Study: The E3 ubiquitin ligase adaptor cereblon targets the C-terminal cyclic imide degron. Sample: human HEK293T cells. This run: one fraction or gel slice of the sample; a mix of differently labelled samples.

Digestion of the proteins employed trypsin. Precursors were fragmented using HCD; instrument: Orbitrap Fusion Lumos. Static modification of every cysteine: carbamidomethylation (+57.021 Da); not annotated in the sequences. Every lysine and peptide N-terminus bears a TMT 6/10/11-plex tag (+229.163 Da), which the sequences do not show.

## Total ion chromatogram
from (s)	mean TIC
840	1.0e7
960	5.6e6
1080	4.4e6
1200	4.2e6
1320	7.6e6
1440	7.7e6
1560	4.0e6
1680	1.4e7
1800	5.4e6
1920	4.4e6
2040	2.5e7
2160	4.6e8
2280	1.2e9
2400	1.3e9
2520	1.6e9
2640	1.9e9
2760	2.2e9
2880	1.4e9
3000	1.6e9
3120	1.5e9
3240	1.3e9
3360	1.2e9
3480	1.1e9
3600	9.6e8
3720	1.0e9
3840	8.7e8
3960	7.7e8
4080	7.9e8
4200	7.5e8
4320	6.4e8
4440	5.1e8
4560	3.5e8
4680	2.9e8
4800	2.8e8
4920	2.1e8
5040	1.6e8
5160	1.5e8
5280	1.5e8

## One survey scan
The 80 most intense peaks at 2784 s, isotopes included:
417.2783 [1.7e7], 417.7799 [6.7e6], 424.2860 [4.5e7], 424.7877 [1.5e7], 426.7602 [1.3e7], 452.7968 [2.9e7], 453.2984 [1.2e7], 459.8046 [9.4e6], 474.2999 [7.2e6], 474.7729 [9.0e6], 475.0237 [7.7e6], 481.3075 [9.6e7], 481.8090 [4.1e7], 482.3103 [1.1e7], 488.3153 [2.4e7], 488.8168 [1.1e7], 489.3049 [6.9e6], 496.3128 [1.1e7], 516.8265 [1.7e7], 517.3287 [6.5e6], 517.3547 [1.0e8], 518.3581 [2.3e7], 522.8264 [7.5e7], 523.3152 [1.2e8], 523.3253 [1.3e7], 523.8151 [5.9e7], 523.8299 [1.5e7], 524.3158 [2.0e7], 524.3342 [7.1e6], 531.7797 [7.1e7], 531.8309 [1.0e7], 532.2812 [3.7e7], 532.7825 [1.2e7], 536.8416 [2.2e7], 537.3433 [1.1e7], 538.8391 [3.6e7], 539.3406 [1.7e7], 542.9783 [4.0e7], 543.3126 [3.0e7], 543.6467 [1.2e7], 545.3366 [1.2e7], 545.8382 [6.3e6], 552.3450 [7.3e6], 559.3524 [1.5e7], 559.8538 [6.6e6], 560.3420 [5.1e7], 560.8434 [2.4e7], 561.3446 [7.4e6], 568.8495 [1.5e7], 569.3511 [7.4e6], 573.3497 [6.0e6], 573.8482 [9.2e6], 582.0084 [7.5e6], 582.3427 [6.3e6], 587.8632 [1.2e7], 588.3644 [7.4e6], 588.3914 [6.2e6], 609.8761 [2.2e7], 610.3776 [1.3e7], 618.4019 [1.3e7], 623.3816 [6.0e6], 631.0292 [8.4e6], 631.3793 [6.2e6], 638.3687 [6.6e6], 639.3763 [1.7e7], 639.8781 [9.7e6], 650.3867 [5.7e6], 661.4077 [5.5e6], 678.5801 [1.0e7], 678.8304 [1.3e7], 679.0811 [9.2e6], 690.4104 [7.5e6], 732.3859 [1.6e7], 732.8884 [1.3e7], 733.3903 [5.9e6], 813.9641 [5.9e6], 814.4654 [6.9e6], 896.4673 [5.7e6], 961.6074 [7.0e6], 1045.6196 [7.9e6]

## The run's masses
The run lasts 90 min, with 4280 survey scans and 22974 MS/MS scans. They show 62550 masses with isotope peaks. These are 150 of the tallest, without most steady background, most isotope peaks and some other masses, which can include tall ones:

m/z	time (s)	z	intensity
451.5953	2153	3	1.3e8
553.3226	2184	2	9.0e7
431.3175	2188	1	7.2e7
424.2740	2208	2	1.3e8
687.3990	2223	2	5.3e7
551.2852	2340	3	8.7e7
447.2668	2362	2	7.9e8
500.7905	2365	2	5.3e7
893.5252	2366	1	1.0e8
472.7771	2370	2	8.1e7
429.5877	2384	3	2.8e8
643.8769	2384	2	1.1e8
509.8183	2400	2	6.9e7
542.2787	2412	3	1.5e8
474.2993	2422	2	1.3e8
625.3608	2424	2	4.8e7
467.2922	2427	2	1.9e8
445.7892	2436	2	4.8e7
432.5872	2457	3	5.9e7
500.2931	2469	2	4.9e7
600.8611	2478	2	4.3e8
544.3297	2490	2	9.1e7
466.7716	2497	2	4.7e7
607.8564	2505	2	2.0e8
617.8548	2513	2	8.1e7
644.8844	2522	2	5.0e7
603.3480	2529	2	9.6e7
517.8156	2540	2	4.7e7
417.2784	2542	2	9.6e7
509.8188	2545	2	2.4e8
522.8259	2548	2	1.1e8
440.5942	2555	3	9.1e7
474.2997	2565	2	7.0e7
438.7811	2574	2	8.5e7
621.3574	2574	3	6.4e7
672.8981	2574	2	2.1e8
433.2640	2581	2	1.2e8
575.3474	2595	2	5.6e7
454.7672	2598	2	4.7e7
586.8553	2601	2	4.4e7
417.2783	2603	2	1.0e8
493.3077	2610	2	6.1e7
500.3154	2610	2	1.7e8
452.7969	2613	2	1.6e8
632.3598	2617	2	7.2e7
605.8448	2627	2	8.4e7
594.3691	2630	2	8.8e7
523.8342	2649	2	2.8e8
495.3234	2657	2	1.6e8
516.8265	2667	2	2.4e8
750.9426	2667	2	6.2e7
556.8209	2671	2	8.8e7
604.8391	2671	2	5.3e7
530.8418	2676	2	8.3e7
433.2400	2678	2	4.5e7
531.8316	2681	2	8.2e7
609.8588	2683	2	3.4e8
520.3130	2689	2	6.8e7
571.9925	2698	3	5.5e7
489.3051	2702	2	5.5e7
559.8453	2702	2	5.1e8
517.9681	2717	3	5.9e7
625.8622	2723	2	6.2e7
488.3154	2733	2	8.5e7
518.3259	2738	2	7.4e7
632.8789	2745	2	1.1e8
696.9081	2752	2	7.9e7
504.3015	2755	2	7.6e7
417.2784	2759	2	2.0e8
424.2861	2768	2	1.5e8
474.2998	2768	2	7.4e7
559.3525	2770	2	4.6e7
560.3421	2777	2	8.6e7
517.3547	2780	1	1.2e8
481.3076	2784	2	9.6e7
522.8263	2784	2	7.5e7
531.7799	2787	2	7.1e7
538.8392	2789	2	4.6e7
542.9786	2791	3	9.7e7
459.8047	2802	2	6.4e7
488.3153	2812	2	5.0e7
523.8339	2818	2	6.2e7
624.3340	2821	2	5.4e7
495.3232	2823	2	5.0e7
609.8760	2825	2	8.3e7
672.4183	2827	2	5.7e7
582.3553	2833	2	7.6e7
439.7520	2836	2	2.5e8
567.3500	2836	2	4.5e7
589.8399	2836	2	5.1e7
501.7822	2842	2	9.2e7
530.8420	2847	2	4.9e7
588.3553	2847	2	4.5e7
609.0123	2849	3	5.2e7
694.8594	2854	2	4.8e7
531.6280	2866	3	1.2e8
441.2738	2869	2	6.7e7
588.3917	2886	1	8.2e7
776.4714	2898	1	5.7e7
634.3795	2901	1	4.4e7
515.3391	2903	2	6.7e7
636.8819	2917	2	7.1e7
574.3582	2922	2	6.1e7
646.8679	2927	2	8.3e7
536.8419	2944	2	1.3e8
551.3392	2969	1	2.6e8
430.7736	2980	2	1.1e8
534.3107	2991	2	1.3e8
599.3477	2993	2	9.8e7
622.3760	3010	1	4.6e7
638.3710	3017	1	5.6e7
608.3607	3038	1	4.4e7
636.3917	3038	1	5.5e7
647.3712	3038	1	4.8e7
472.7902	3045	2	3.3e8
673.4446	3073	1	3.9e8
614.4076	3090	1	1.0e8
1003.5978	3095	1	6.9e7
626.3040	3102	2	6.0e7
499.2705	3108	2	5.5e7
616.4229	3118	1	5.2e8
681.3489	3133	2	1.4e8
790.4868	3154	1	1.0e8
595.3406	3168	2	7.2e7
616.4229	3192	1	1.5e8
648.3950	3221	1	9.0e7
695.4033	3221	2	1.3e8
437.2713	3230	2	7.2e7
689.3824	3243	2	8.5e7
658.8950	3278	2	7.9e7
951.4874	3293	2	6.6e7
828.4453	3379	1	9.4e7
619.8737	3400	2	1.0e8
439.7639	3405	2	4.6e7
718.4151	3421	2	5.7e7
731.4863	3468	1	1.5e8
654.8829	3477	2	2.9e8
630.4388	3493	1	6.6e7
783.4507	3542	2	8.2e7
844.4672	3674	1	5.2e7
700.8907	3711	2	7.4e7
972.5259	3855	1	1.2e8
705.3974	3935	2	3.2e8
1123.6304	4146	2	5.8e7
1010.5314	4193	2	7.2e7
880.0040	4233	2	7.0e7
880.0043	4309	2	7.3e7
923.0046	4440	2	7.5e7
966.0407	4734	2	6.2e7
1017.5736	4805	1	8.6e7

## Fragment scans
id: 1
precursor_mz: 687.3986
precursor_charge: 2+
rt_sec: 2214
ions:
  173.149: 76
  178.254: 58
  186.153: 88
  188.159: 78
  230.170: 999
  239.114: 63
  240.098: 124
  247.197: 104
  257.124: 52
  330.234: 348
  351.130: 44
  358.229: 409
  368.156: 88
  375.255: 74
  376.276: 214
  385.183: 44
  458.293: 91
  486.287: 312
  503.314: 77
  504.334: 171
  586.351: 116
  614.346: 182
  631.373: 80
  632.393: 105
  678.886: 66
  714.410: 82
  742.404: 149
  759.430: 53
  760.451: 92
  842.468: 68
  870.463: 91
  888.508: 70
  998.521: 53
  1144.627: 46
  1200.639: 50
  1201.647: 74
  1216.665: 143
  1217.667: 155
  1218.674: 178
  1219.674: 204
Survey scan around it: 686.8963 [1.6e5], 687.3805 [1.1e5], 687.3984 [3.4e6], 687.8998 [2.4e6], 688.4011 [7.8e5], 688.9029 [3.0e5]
Rank 1: QQQQQQK (very high)
Annotated peaks: 376.276 y1, 504.334 y2, 632.393 y3, 760.451 y4, 888.508 y5, 358.229 b1, 486.287 b2, 614.346 b3, 742.404 b4, 870.463 b5, 998.521 b6, 330.234 a1, 458.293 a2, 586.351 a3, 714.410 a4, 842.468 a5, 678.886 precursor-NH3++, 257.124 int. QQ, 385.183 int. QQQ, 230.170 cleaved tag

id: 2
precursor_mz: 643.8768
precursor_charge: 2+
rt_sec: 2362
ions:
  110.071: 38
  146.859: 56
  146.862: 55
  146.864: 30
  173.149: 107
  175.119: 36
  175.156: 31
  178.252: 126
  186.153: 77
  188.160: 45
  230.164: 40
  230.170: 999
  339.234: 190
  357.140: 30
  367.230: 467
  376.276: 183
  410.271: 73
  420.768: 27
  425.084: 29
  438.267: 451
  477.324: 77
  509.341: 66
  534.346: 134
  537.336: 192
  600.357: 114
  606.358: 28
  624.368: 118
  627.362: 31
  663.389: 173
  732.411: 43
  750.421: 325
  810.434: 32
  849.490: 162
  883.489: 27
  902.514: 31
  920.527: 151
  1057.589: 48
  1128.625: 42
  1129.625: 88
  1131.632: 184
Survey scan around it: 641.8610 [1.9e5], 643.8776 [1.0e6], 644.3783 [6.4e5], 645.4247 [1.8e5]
Rank 1: HAVSEGTK (very high)
Annotated peaks: 376.276 y1, 477.324 y2, 534.346 y3, 663.389 y4, 750.421 y5, 849.490 y6, 920.527 y7, 367.230 b1, 438.267 b2, 537.336 b3, 624.368 b4, 810.434 b6, 732.411 y5-H2O, 902.514 y7-H2O, 606.358 b4-H2O, 339.234 a1, 410.271 a2, 509.341 a3, 110.071 imm H, 230.170 cleaved tag

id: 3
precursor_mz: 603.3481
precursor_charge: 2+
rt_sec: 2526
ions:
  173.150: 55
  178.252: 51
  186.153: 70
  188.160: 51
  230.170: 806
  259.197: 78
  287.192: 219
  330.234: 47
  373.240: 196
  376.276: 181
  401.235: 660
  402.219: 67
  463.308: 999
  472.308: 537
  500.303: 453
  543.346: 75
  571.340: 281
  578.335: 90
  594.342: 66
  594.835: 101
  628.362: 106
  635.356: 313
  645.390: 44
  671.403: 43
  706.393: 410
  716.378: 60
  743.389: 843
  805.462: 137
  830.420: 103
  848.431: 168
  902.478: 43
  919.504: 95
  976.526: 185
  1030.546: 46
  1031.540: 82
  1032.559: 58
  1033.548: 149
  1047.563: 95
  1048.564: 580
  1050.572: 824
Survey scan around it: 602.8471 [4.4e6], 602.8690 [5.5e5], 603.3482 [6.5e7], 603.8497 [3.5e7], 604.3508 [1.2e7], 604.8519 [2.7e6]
Rank 1: GNVAGDSK (very high)
Annotated peaks: 376.276 y1, 463.308 y2, 578.335 y3, 635.356 y4, 706.393 y5, 805.462 y6, 919.504 y7, 287.192 b1, 401.235 b2, 500.303 b3, 571.340 b4, 628.362 b5, 743.389 b6, 830.420 b7, 902.478 y7-NH3, 259.197 a1, 373.240 a2, 472.308 a3, 543.346 a4, 594.342 precursor-H2O++, 594.835 precursor-NH3++, 230.170 cleaved tag

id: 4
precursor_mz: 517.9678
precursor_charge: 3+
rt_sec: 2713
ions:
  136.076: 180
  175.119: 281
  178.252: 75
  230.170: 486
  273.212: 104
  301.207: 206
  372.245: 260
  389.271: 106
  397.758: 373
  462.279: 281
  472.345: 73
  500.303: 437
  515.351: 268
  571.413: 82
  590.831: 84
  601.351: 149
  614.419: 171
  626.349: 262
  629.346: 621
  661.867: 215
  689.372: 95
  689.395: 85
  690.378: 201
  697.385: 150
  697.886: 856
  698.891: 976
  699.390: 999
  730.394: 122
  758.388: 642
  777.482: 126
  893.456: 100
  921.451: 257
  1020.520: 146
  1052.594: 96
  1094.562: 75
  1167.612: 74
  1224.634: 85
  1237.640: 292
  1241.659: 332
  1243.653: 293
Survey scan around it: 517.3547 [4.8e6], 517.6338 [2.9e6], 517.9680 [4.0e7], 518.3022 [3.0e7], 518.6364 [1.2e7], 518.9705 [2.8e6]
Rank 1: AAQEEYVKR (very high)
Annotated peaks: 175.119 y1, 397.758 y4++, 462.279 y5++, 1052.594 y6, 590.831 y7++, 626.349 y8++, 301.207 b1, 372.245 b2, 500.303 b3, 629.346 b4, 758.388 b5, 921.451 b6, 1020.520 b7, 689.395 b8++, 515.351 y2-NH3, 614.419 y3-NH3, 777.482 y4-NH3, 273.212 a1, 601.351 a4, 730.394 a5, 893.456 a6, 136.076 imm Y, 230.170 cleaved tag

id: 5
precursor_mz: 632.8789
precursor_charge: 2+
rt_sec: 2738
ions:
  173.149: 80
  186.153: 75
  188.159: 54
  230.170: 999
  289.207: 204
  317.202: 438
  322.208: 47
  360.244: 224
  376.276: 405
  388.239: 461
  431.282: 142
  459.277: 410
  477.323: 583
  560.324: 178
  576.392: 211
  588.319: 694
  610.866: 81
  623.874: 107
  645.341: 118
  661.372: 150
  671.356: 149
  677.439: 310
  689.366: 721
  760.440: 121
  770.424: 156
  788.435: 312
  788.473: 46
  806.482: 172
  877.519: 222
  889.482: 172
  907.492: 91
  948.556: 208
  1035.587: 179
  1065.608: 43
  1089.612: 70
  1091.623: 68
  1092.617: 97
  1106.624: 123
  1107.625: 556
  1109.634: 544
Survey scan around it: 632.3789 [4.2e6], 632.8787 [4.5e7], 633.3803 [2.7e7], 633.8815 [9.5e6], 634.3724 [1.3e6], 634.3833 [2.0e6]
Rank 1: SAAETVTK (very high)
Annotated peaks: 376.276 y1, 477.323 y2, 576.392 y3, 677.439 y4, 806.482 y5, 877.519 y6, 948.556 y7, 317.202 b1, 388.239 b2, 459.277 b3, 588.319 b4, 689.366 b5, 788.435 b6, 889.482 b7, 788.473 y5-H2O, 671.356 b5-H2O, 770.424 b6-H2O, 289.207 a1, 360.244 a2, 431.282 a3, 560.324 a4, 661.372 a5, 760.440 a6, 623.874 precursor-H2O++, 230.170 cleaved tag

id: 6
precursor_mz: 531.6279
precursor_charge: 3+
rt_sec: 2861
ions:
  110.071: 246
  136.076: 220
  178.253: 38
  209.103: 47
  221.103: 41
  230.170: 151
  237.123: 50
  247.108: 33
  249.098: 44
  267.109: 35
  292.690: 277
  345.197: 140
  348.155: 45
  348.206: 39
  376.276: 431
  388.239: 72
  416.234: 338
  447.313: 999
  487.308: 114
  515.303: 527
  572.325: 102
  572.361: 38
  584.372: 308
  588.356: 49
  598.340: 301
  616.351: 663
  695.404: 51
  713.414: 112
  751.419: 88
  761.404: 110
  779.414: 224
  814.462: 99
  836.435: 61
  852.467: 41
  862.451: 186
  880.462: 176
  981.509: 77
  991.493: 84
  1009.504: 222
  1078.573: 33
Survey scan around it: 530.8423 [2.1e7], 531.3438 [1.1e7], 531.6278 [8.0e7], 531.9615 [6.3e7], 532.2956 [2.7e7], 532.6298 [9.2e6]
Rank 1: DAVTYTEHAK (very high)
Annotated peaks: 376.276 y1, 447.313 y2, 584.372 y3, 292.690 y3++, 713.414 y4, 814.462 y5, 1078.573 y7, 345.197 b1, 416.234 b2, 515.303 b3, 616.351 b4, 779.414 b5, 880.462 b6, 1009.504 b7, 695.404 y4-H2O, 348.206 y4-H2O++, 598.340 b4-H2O, 761.404 b5-H2O, 862.451 b6-H2O, 991.493 b7-H2O, 388.239 a2, 487.308 a3, 588.356 a4, 751.419 a5, 852.467 a6, 981.509 a7, 209.103 int. HA, 249.098 int. EH-H2O, 267.109 int. EH, 110.071 imm H, 136.076 imm Y, 230.170 cleaved tag

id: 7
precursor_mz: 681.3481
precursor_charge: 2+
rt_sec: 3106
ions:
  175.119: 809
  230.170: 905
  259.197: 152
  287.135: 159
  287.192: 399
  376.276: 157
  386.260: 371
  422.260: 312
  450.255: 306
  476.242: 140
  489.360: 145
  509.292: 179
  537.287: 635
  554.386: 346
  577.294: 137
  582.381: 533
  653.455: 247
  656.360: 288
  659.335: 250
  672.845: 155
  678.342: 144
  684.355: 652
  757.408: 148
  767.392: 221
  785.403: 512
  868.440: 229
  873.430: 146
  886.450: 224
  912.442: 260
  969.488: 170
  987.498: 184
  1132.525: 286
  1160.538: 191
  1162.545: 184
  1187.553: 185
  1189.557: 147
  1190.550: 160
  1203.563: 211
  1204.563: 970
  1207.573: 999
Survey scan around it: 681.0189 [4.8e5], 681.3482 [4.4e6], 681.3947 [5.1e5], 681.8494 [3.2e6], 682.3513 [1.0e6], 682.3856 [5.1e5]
Rank 1: GYSFTTTAER (very high)
Annotated peaks: 175.119 y1, 476.242 y4, 577.294 y5, 678.342 y6, 912.442 y8, 287.192 b1, 450.255 b2, 537.287 b3, 684.355 b4, 785.403 b5, 886.450 b6, 987.498 b7, 287.135 y2-NH3, 767.392 b5-H2O, 868.440 b6-H2O, 969.488 b7-H2O, 259.197 a1, 422.260 a2, 509.292 a3, 656.360 a4, 757.408 a5, 230.170 cleaved tag

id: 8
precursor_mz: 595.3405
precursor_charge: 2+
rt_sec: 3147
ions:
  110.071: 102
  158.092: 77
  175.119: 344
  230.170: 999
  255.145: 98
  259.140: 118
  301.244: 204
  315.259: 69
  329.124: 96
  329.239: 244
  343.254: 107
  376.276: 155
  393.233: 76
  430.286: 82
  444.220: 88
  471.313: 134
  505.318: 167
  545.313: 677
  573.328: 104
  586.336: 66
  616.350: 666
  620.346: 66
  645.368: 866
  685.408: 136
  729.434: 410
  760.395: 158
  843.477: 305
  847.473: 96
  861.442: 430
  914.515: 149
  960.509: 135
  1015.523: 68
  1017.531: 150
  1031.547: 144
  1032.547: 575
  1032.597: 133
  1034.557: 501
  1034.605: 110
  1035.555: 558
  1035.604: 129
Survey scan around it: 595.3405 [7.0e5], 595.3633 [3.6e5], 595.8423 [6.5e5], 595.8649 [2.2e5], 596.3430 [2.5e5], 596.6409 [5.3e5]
Rank 1: VTDALNATR (very high)
Annotated peaks: 175.119 y1, 645.368 y6, 760.395 y7, 861.442 y8, 329.239 b1, 430.286 b2, 545.313 b3, 616.350 b4, 729.434 b5, 843.477 b6, 914.515 b7, 158.092 y1-NH3, 259.140 y2-NH3, 444.220 y4-NH3, 301.244 a1, 586.336 precursor-H2O++, 230.170 cleaved tag

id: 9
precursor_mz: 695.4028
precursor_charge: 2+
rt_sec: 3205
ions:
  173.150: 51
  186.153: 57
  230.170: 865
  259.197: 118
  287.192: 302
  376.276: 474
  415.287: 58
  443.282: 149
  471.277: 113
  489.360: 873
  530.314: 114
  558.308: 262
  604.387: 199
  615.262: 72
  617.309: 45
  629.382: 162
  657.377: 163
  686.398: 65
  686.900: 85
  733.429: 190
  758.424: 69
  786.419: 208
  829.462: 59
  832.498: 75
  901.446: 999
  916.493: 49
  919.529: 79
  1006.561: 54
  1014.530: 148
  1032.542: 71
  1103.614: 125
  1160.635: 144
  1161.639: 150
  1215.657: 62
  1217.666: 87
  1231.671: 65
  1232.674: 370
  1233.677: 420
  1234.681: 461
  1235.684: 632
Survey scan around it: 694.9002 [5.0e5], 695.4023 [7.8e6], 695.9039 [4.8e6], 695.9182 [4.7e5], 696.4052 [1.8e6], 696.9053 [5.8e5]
Rank 1: GPSSVEDIK (very high)
Annotated peaks: 376.276 y1, 489.360 y2, 604.387 y3, 733.429 y4, 832.498 y5, 919.529 y6, 1006.561 y7, 1103.614 y8, 287.192 b1, 471.277 b3, 558.308 b4, 657.377 b5, 786.419 b6, 901.446 b7, 1014.530 b8, 259.197 a1, 443.282 a3, 530.314 a4, 629.382 a5, 758.424 a6, 686.398 precursor-H2O++, 615.262 int. PSSVED, 230.170 cleaved tag, 686.900 precursor-H2O++ M+1

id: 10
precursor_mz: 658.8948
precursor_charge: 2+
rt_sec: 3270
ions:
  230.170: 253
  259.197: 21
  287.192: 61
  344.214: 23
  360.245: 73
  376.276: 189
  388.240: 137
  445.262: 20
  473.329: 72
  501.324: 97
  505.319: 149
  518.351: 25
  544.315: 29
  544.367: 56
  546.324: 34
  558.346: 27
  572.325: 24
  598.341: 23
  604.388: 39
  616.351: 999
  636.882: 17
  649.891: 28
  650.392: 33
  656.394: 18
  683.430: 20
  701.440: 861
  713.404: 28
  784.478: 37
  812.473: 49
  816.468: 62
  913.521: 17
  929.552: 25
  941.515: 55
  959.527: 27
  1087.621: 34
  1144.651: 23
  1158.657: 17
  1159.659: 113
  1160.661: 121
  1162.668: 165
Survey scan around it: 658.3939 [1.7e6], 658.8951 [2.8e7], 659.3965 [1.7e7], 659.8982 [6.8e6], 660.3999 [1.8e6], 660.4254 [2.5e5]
Rank 1: GTLDPVEK (very high)
Annotated peaks: 376.276 y1, 505.319 y2, 604.388 y3, 701.440 y4, 816.468 y5, 929.552 y6, 287.192 b1, 388.240 b2, 501.324 b3, 616.351 b4, 713.404 b5, 812.473 b6, 941.515 b7, 683.430 y4-H2O, 598.341 b4-H2O, 259.197 a1, 360.245 a2, 473.329 a3, 784.478 a6, 913.521 a7, 649.891 precursor-H2O++, 230.170 cleaved tag, 650.392 precursor-H2O++ M+1

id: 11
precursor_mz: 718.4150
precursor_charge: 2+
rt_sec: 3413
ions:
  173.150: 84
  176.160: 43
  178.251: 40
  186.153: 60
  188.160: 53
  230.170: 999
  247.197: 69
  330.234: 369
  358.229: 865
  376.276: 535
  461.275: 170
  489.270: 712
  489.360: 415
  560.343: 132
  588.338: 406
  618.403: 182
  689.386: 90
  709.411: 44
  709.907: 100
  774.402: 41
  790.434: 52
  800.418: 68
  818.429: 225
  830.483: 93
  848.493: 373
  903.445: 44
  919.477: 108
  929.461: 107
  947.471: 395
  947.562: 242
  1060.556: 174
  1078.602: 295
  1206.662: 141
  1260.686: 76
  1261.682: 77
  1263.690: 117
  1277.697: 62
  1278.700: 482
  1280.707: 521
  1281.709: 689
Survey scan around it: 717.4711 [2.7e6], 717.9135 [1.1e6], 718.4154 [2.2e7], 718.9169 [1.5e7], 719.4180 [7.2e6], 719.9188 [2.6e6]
Rank 1: QMVETELK (very high)
Annotated peaks: 376.276 y1, 489.360 y2, 618.403 y3, 848.493 y5, 947.562 y6, 1078.602 y7, 358.229 b1, 489.270 b2, 588.338 b3, 818.429 b5, 947.471 b6, 1060.556 b7, 830.483 y5-H2O, 800.418 b5-H2O, 929.461 b6-H2O, 330.234 a1, 461.275 a2, 560.343 a3, 790.434 a5, 919.477 a6, 709.411 precursor-H2O++, 709.907 precursor-NH3++, 230.170 cleaved tag

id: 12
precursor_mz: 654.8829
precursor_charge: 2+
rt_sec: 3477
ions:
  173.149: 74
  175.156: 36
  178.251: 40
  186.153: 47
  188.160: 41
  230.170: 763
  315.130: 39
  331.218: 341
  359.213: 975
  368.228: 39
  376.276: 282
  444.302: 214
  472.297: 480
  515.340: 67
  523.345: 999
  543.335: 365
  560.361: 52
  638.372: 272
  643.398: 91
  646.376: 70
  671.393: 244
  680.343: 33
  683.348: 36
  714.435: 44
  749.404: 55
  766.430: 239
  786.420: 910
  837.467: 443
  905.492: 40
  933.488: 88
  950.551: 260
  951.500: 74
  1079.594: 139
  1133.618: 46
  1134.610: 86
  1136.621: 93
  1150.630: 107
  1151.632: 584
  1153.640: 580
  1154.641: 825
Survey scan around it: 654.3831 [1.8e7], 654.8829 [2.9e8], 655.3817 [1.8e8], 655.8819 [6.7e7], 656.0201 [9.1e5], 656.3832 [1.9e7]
Rank 1: EIAQDFK (very high)
Annotated peaks: 376.276 y1, 523.345 y2, 638.372 y3, 766.430 y4, 837.467 y5, 950.551 y6, 359.213 b1, 472.297 b2, 543.335 b3, 671.393 b4, 786.420 b5, 933.488 b6, 749.404 y4-NH3, 331.218 a1, 444.302 a2, 515.340 a3, 643.398 a4, 905.492 a6, 315.130 int. AQD, 230.170 cleaved tag

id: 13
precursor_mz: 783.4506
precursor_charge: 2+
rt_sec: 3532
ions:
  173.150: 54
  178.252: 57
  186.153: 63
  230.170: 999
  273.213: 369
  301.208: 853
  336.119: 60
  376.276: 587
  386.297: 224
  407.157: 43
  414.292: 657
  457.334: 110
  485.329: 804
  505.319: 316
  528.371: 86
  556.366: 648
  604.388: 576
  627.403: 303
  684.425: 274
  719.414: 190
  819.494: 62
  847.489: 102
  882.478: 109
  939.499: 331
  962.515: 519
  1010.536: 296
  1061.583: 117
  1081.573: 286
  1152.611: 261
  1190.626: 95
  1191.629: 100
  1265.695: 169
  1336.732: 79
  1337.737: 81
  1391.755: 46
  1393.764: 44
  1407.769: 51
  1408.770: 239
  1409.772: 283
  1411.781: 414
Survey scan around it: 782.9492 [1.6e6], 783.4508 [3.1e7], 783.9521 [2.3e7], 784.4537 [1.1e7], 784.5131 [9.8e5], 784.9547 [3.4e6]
Rank 1: ALAAAGYDVEK (very high)
Annotated peaks: 376.276 y1, 505.319 y2, 604.388 y3, 719.414 y4, 882.478 y5, 939.499 y6, 1010.536 y7, 1081.573 y8, 1152.611 y9, 1265.695 y10, 301.208 b1, 414.292 b2, 485.329 b3, 556.366 b4, 627.403 b5, 684.425 b6, 847.489 b7, 962.515 b8, 1061.583 b9, 1190.626 b10, 273.213 a1, 386.297 a2, 457.334 a3, 528.371 a4, 819.494 a7, 336.119 int. GYD, 407.157 int. AGYD, 230.170 cleaved tag, 1191.629 b10 M+1

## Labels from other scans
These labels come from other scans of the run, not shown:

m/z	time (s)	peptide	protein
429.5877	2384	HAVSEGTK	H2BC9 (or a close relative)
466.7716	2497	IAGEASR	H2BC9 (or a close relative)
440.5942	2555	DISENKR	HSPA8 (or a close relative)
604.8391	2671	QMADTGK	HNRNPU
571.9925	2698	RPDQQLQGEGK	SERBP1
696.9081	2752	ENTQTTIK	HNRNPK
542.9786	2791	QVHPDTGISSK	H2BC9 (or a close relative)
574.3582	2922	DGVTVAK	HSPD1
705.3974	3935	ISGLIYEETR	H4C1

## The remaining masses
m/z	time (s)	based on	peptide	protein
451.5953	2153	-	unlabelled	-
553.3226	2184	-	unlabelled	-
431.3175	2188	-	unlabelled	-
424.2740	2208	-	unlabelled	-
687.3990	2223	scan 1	QQQQQQK	ABCF1 (or a close relative)
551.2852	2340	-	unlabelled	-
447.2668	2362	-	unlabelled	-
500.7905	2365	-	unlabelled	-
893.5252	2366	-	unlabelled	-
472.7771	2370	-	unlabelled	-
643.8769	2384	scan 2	HAVSEGTK	H2BC9 (or a close relative)
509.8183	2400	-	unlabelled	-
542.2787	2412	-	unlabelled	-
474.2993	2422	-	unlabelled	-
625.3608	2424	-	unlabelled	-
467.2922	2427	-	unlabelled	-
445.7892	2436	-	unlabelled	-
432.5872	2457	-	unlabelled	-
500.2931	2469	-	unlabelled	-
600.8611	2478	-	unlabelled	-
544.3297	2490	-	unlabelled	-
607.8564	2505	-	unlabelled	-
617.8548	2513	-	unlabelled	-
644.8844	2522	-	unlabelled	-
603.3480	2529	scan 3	GNVAGDSK	EEF1A1 (or a close relative)
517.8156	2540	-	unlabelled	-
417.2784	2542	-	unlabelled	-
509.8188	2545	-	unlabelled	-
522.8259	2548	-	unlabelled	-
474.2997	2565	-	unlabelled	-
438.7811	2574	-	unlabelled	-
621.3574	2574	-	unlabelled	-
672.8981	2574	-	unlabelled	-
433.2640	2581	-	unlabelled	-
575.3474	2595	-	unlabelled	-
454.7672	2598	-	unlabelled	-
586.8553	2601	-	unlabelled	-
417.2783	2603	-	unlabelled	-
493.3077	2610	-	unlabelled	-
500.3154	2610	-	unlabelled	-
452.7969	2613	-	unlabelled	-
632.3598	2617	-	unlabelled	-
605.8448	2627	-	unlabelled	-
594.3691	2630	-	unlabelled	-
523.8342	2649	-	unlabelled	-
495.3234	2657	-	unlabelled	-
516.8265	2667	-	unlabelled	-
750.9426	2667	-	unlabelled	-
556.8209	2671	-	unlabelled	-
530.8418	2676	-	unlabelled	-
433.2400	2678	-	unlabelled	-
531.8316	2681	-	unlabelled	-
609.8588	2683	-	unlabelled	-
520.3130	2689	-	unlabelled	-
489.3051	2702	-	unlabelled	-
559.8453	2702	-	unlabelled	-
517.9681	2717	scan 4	AAQEEYVKR	ALDOA
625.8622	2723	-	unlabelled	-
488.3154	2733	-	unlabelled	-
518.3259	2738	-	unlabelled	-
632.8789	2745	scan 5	SAAETVTK	HSPE1
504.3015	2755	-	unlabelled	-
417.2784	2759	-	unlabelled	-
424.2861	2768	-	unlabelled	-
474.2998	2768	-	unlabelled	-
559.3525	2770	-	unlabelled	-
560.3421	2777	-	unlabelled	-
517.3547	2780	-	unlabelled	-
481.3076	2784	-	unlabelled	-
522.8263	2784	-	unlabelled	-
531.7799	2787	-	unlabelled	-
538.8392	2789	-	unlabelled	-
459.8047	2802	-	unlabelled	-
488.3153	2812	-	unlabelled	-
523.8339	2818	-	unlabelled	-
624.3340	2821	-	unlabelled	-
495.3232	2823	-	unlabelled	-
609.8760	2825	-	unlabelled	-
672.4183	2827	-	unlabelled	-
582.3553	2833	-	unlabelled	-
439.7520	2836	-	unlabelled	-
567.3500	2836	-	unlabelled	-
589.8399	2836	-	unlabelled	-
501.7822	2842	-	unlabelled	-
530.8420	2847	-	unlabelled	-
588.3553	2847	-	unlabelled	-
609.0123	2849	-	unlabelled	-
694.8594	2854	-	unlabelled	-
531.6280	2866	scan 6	DAVTYTEHAK	H4C1
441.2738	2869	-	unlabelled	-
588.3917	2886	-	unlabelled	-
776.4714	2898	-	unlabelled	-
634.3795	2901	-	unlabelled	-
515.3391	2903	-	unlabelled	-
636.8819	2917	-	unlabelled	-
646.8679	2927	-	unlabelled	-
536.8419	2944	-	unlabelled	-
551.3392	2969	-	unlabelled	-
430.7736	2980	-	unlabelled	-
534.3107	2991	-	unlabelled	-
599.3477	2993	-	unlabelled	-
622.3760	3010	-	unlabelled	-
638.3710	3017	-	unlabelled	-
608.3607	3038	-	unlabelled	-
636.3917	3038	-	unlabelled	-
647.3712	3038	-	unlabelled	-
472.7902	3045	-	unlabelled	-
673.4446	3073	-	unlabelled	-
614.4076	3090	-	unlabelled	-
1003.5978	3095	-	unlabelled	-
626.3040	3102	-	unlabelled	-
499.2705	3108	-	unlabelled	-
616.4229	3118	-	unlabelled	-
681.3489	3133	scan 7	GYSFTTTAER	ACTG1 (or a close relative)
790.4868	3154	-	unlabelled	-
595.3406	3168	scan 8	VTDALNATR	HSPD1
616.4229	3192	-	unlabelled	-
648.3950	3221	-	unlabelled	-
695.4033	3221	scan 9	GPSSVEDIK	NPM1
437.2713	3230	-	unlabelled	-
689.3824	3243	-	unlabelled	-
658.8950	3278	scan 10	GTLDPVEK	HSPA8
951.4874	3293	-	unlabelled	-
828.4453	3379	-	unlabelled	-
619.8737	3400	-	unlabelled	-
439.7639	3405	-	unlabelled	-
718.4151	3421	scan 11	QMVETELK	YWHAE
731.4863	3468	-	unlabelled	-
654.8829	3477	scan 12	EIAQDFK	H3-3A (or a close relative)
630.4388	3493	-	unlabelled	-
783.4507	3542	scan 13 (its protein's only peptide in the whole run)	ALAAAGYDVEK	H1-3 (or a close relative) (rests on one peptide)
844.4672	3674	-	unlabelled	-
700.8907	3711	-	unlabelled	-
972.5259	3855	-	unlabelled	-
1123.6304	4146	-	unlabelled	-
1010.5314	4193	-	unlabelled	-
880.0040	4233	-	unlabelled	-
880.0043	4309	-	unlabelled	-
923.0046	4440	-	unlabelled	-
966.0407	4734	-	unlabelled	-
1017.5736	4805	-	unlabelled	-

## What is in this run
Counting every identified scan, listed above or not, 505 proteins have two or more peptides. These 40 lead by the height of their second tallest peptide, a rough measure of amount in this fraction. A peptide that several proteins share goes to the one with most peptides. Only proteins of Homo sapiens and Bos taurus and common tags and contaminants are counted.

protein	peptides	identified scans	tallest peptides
Histone H4 (H4C1, P62805)	3	21	3.2e8 1.2e8 1.6e7
Histone H2B type 1-H (H2BC9, Q93079) (or a close relative)	5	18	2.8e8 1.2e8 9.7e7
Heat shock cognate 71 kDa protein (HSPA8, P11142)	12	31	9.1e7 8.6e7 7.9e7
Albumin (ALB, P02769, Bos taurus)	17	37	1.2e8 8.5e7 2.7e7
Histone H3.3 (H3-3A, P84243) (or a close relative)	3	6	2.9e8 7.1e7 3.4e7
60 kDa heat shock protein, mitochondrial (HSPD1, P10809)	7	18	7.2e7 6.1e7 1.7e7
Tubulin beta-4B chain (TUBB4B, P68371) (or a close relative)	7	27	3.9e7 3.6e7 1.4e7
Heterogeneous nuclear ribonucleoprotein U (HNRNPU, Q00839)	6	19	5.3e7 3.5e7 2.3e7
Poly [ADP-ribose] polymerase 1 (PARP1, P09874)	10	20	7.0e7 3.4e7 2.3e7
Heterogeneous nuclear ribonucleoprotein M (HNRNPM, P52272)	9	18	5.3e7 3.3e7 2.9e7
14-3-3 protein epsilon (YWHAE, P62258)	5	14	5.7e7 3.3e7 1.1e7
Pyruvate kinase PKM (PKM, P14618)	8	21	4.1e7 3.2e7 1.5e7
Heat shock protein HSP 90-beta (HSP90AB1, P08238)	14	37	3.9e7 3.0e7 2.5e7
Fructose-bisphosphate aldolase A (ALDOA, P04075)	9	22	5.9e7 2.9e7 2.9e7
SERPINE1 mRNA-binding protein 1 (SERBP1, Q8NC51)	3	10	5.5e7 2.9e7 4.3e6
Vimentin (VIM, P08670)	13	24	3.4e7 2.8e7 1.7e7
Stathmin (STMN1, P16949)	7	17	3.9e7 2.8e7 1.9e7
Malate dehydrogenase, mitochondrial (MDH2, P40926)	3	6	3.0e7 2.8e7 7.1e6
Small ribosomal subunit protein eS6 (RPS6, P62753)	4	10	2.8e7 2.7e7 1.5e7
ATP synthase F(1) complex subunit beta, mitochondrial (ATP5F1B, P06576)	5	10	3.1e7 2.5e7 1.0e7
Ubiquitin-ribosomal protein eS31 fusion protein (RPS27A, P62979) (or a close relative)	3	13	3.2e7 2.4e7 1.8e6
Tubulin alpha-1A chain (TUBA1A, Q71U36) (or a close relative)	3	9	5.3e7 2.3e7 2.9e6
Far upstream element-binding protein 2 (KHSRP, Q92945)	3	8	2.6e7 2.3e7 8.5e6
L-lactate dehydrogenase A chain (LDHA, P00338)	2	6	3.7e7 2.3e7
Stress-70 protein, mitochondrial (HSPA9, P38646)	6	16	2.0e7 1.8e7 4.6e6
Nucleolin (NCL, P19338)	7	15	2.2e7 1.8e7 7.1e6
Peroxiredoxin-6 (PRDX6, P30041)	2	4	2.0e7 1.8e7
Fatty acid synthase (FASN, P49327)	14	31	2.5e7 1.7e7 1.2e7
ATP-citrate synthase (ACLY, P53396)	7	13	2.0e7 1.7e7 1.2e7
L-lactate dehydrogenase B chain (LDHB, P07195)	3	8	2.6e7 1.7e7 1.9e6
Protein SET (SET, Q01105) (or a close relative)	3	6	6.2e7 1.7e7 4.9e6
10 kDa heat shock protein, mitochondrial (HSPE1, P61604)	3	6	1.1e8 1.7e7 1.3e6
Splicing factor U2AF 65 kDa subunit (U2AF2, P26368)	2	6	2.6e7 1.7e7
14-3-3 protein zeta/delta (YWHAZ, P63104)	6	18	2.0e7 1.6e7 1.3e7
Non-histone chromosomal protein HMG-17 (HMGN2, P05204)	4	8	1.7e7 1.6e7 2.9e6
T-complex protein 1 subunit theta (CCT8, P50990)	6	16	2.4e7 1.5e7 1.1e7
Calnexin (CANX, P27824)	5	12	2.0e7 1.5e7 1.3e7
Non-POU domain-containing octamer-binding protein (NONO, Q15233)	5	12	1.7e7 1.5e7 4.5e6
ATP synthase F(1) complex subunit alpha, mitochondrial (ATP5F1A, P25705)	5	11	3.1e7 1.5e7 1.1e7
Heterogeneous nuclear ribonucleoprotein A1 (HNRNPA1, P09651) (or a close relative)	7	20	2.8e7 1.4e7 1.3e7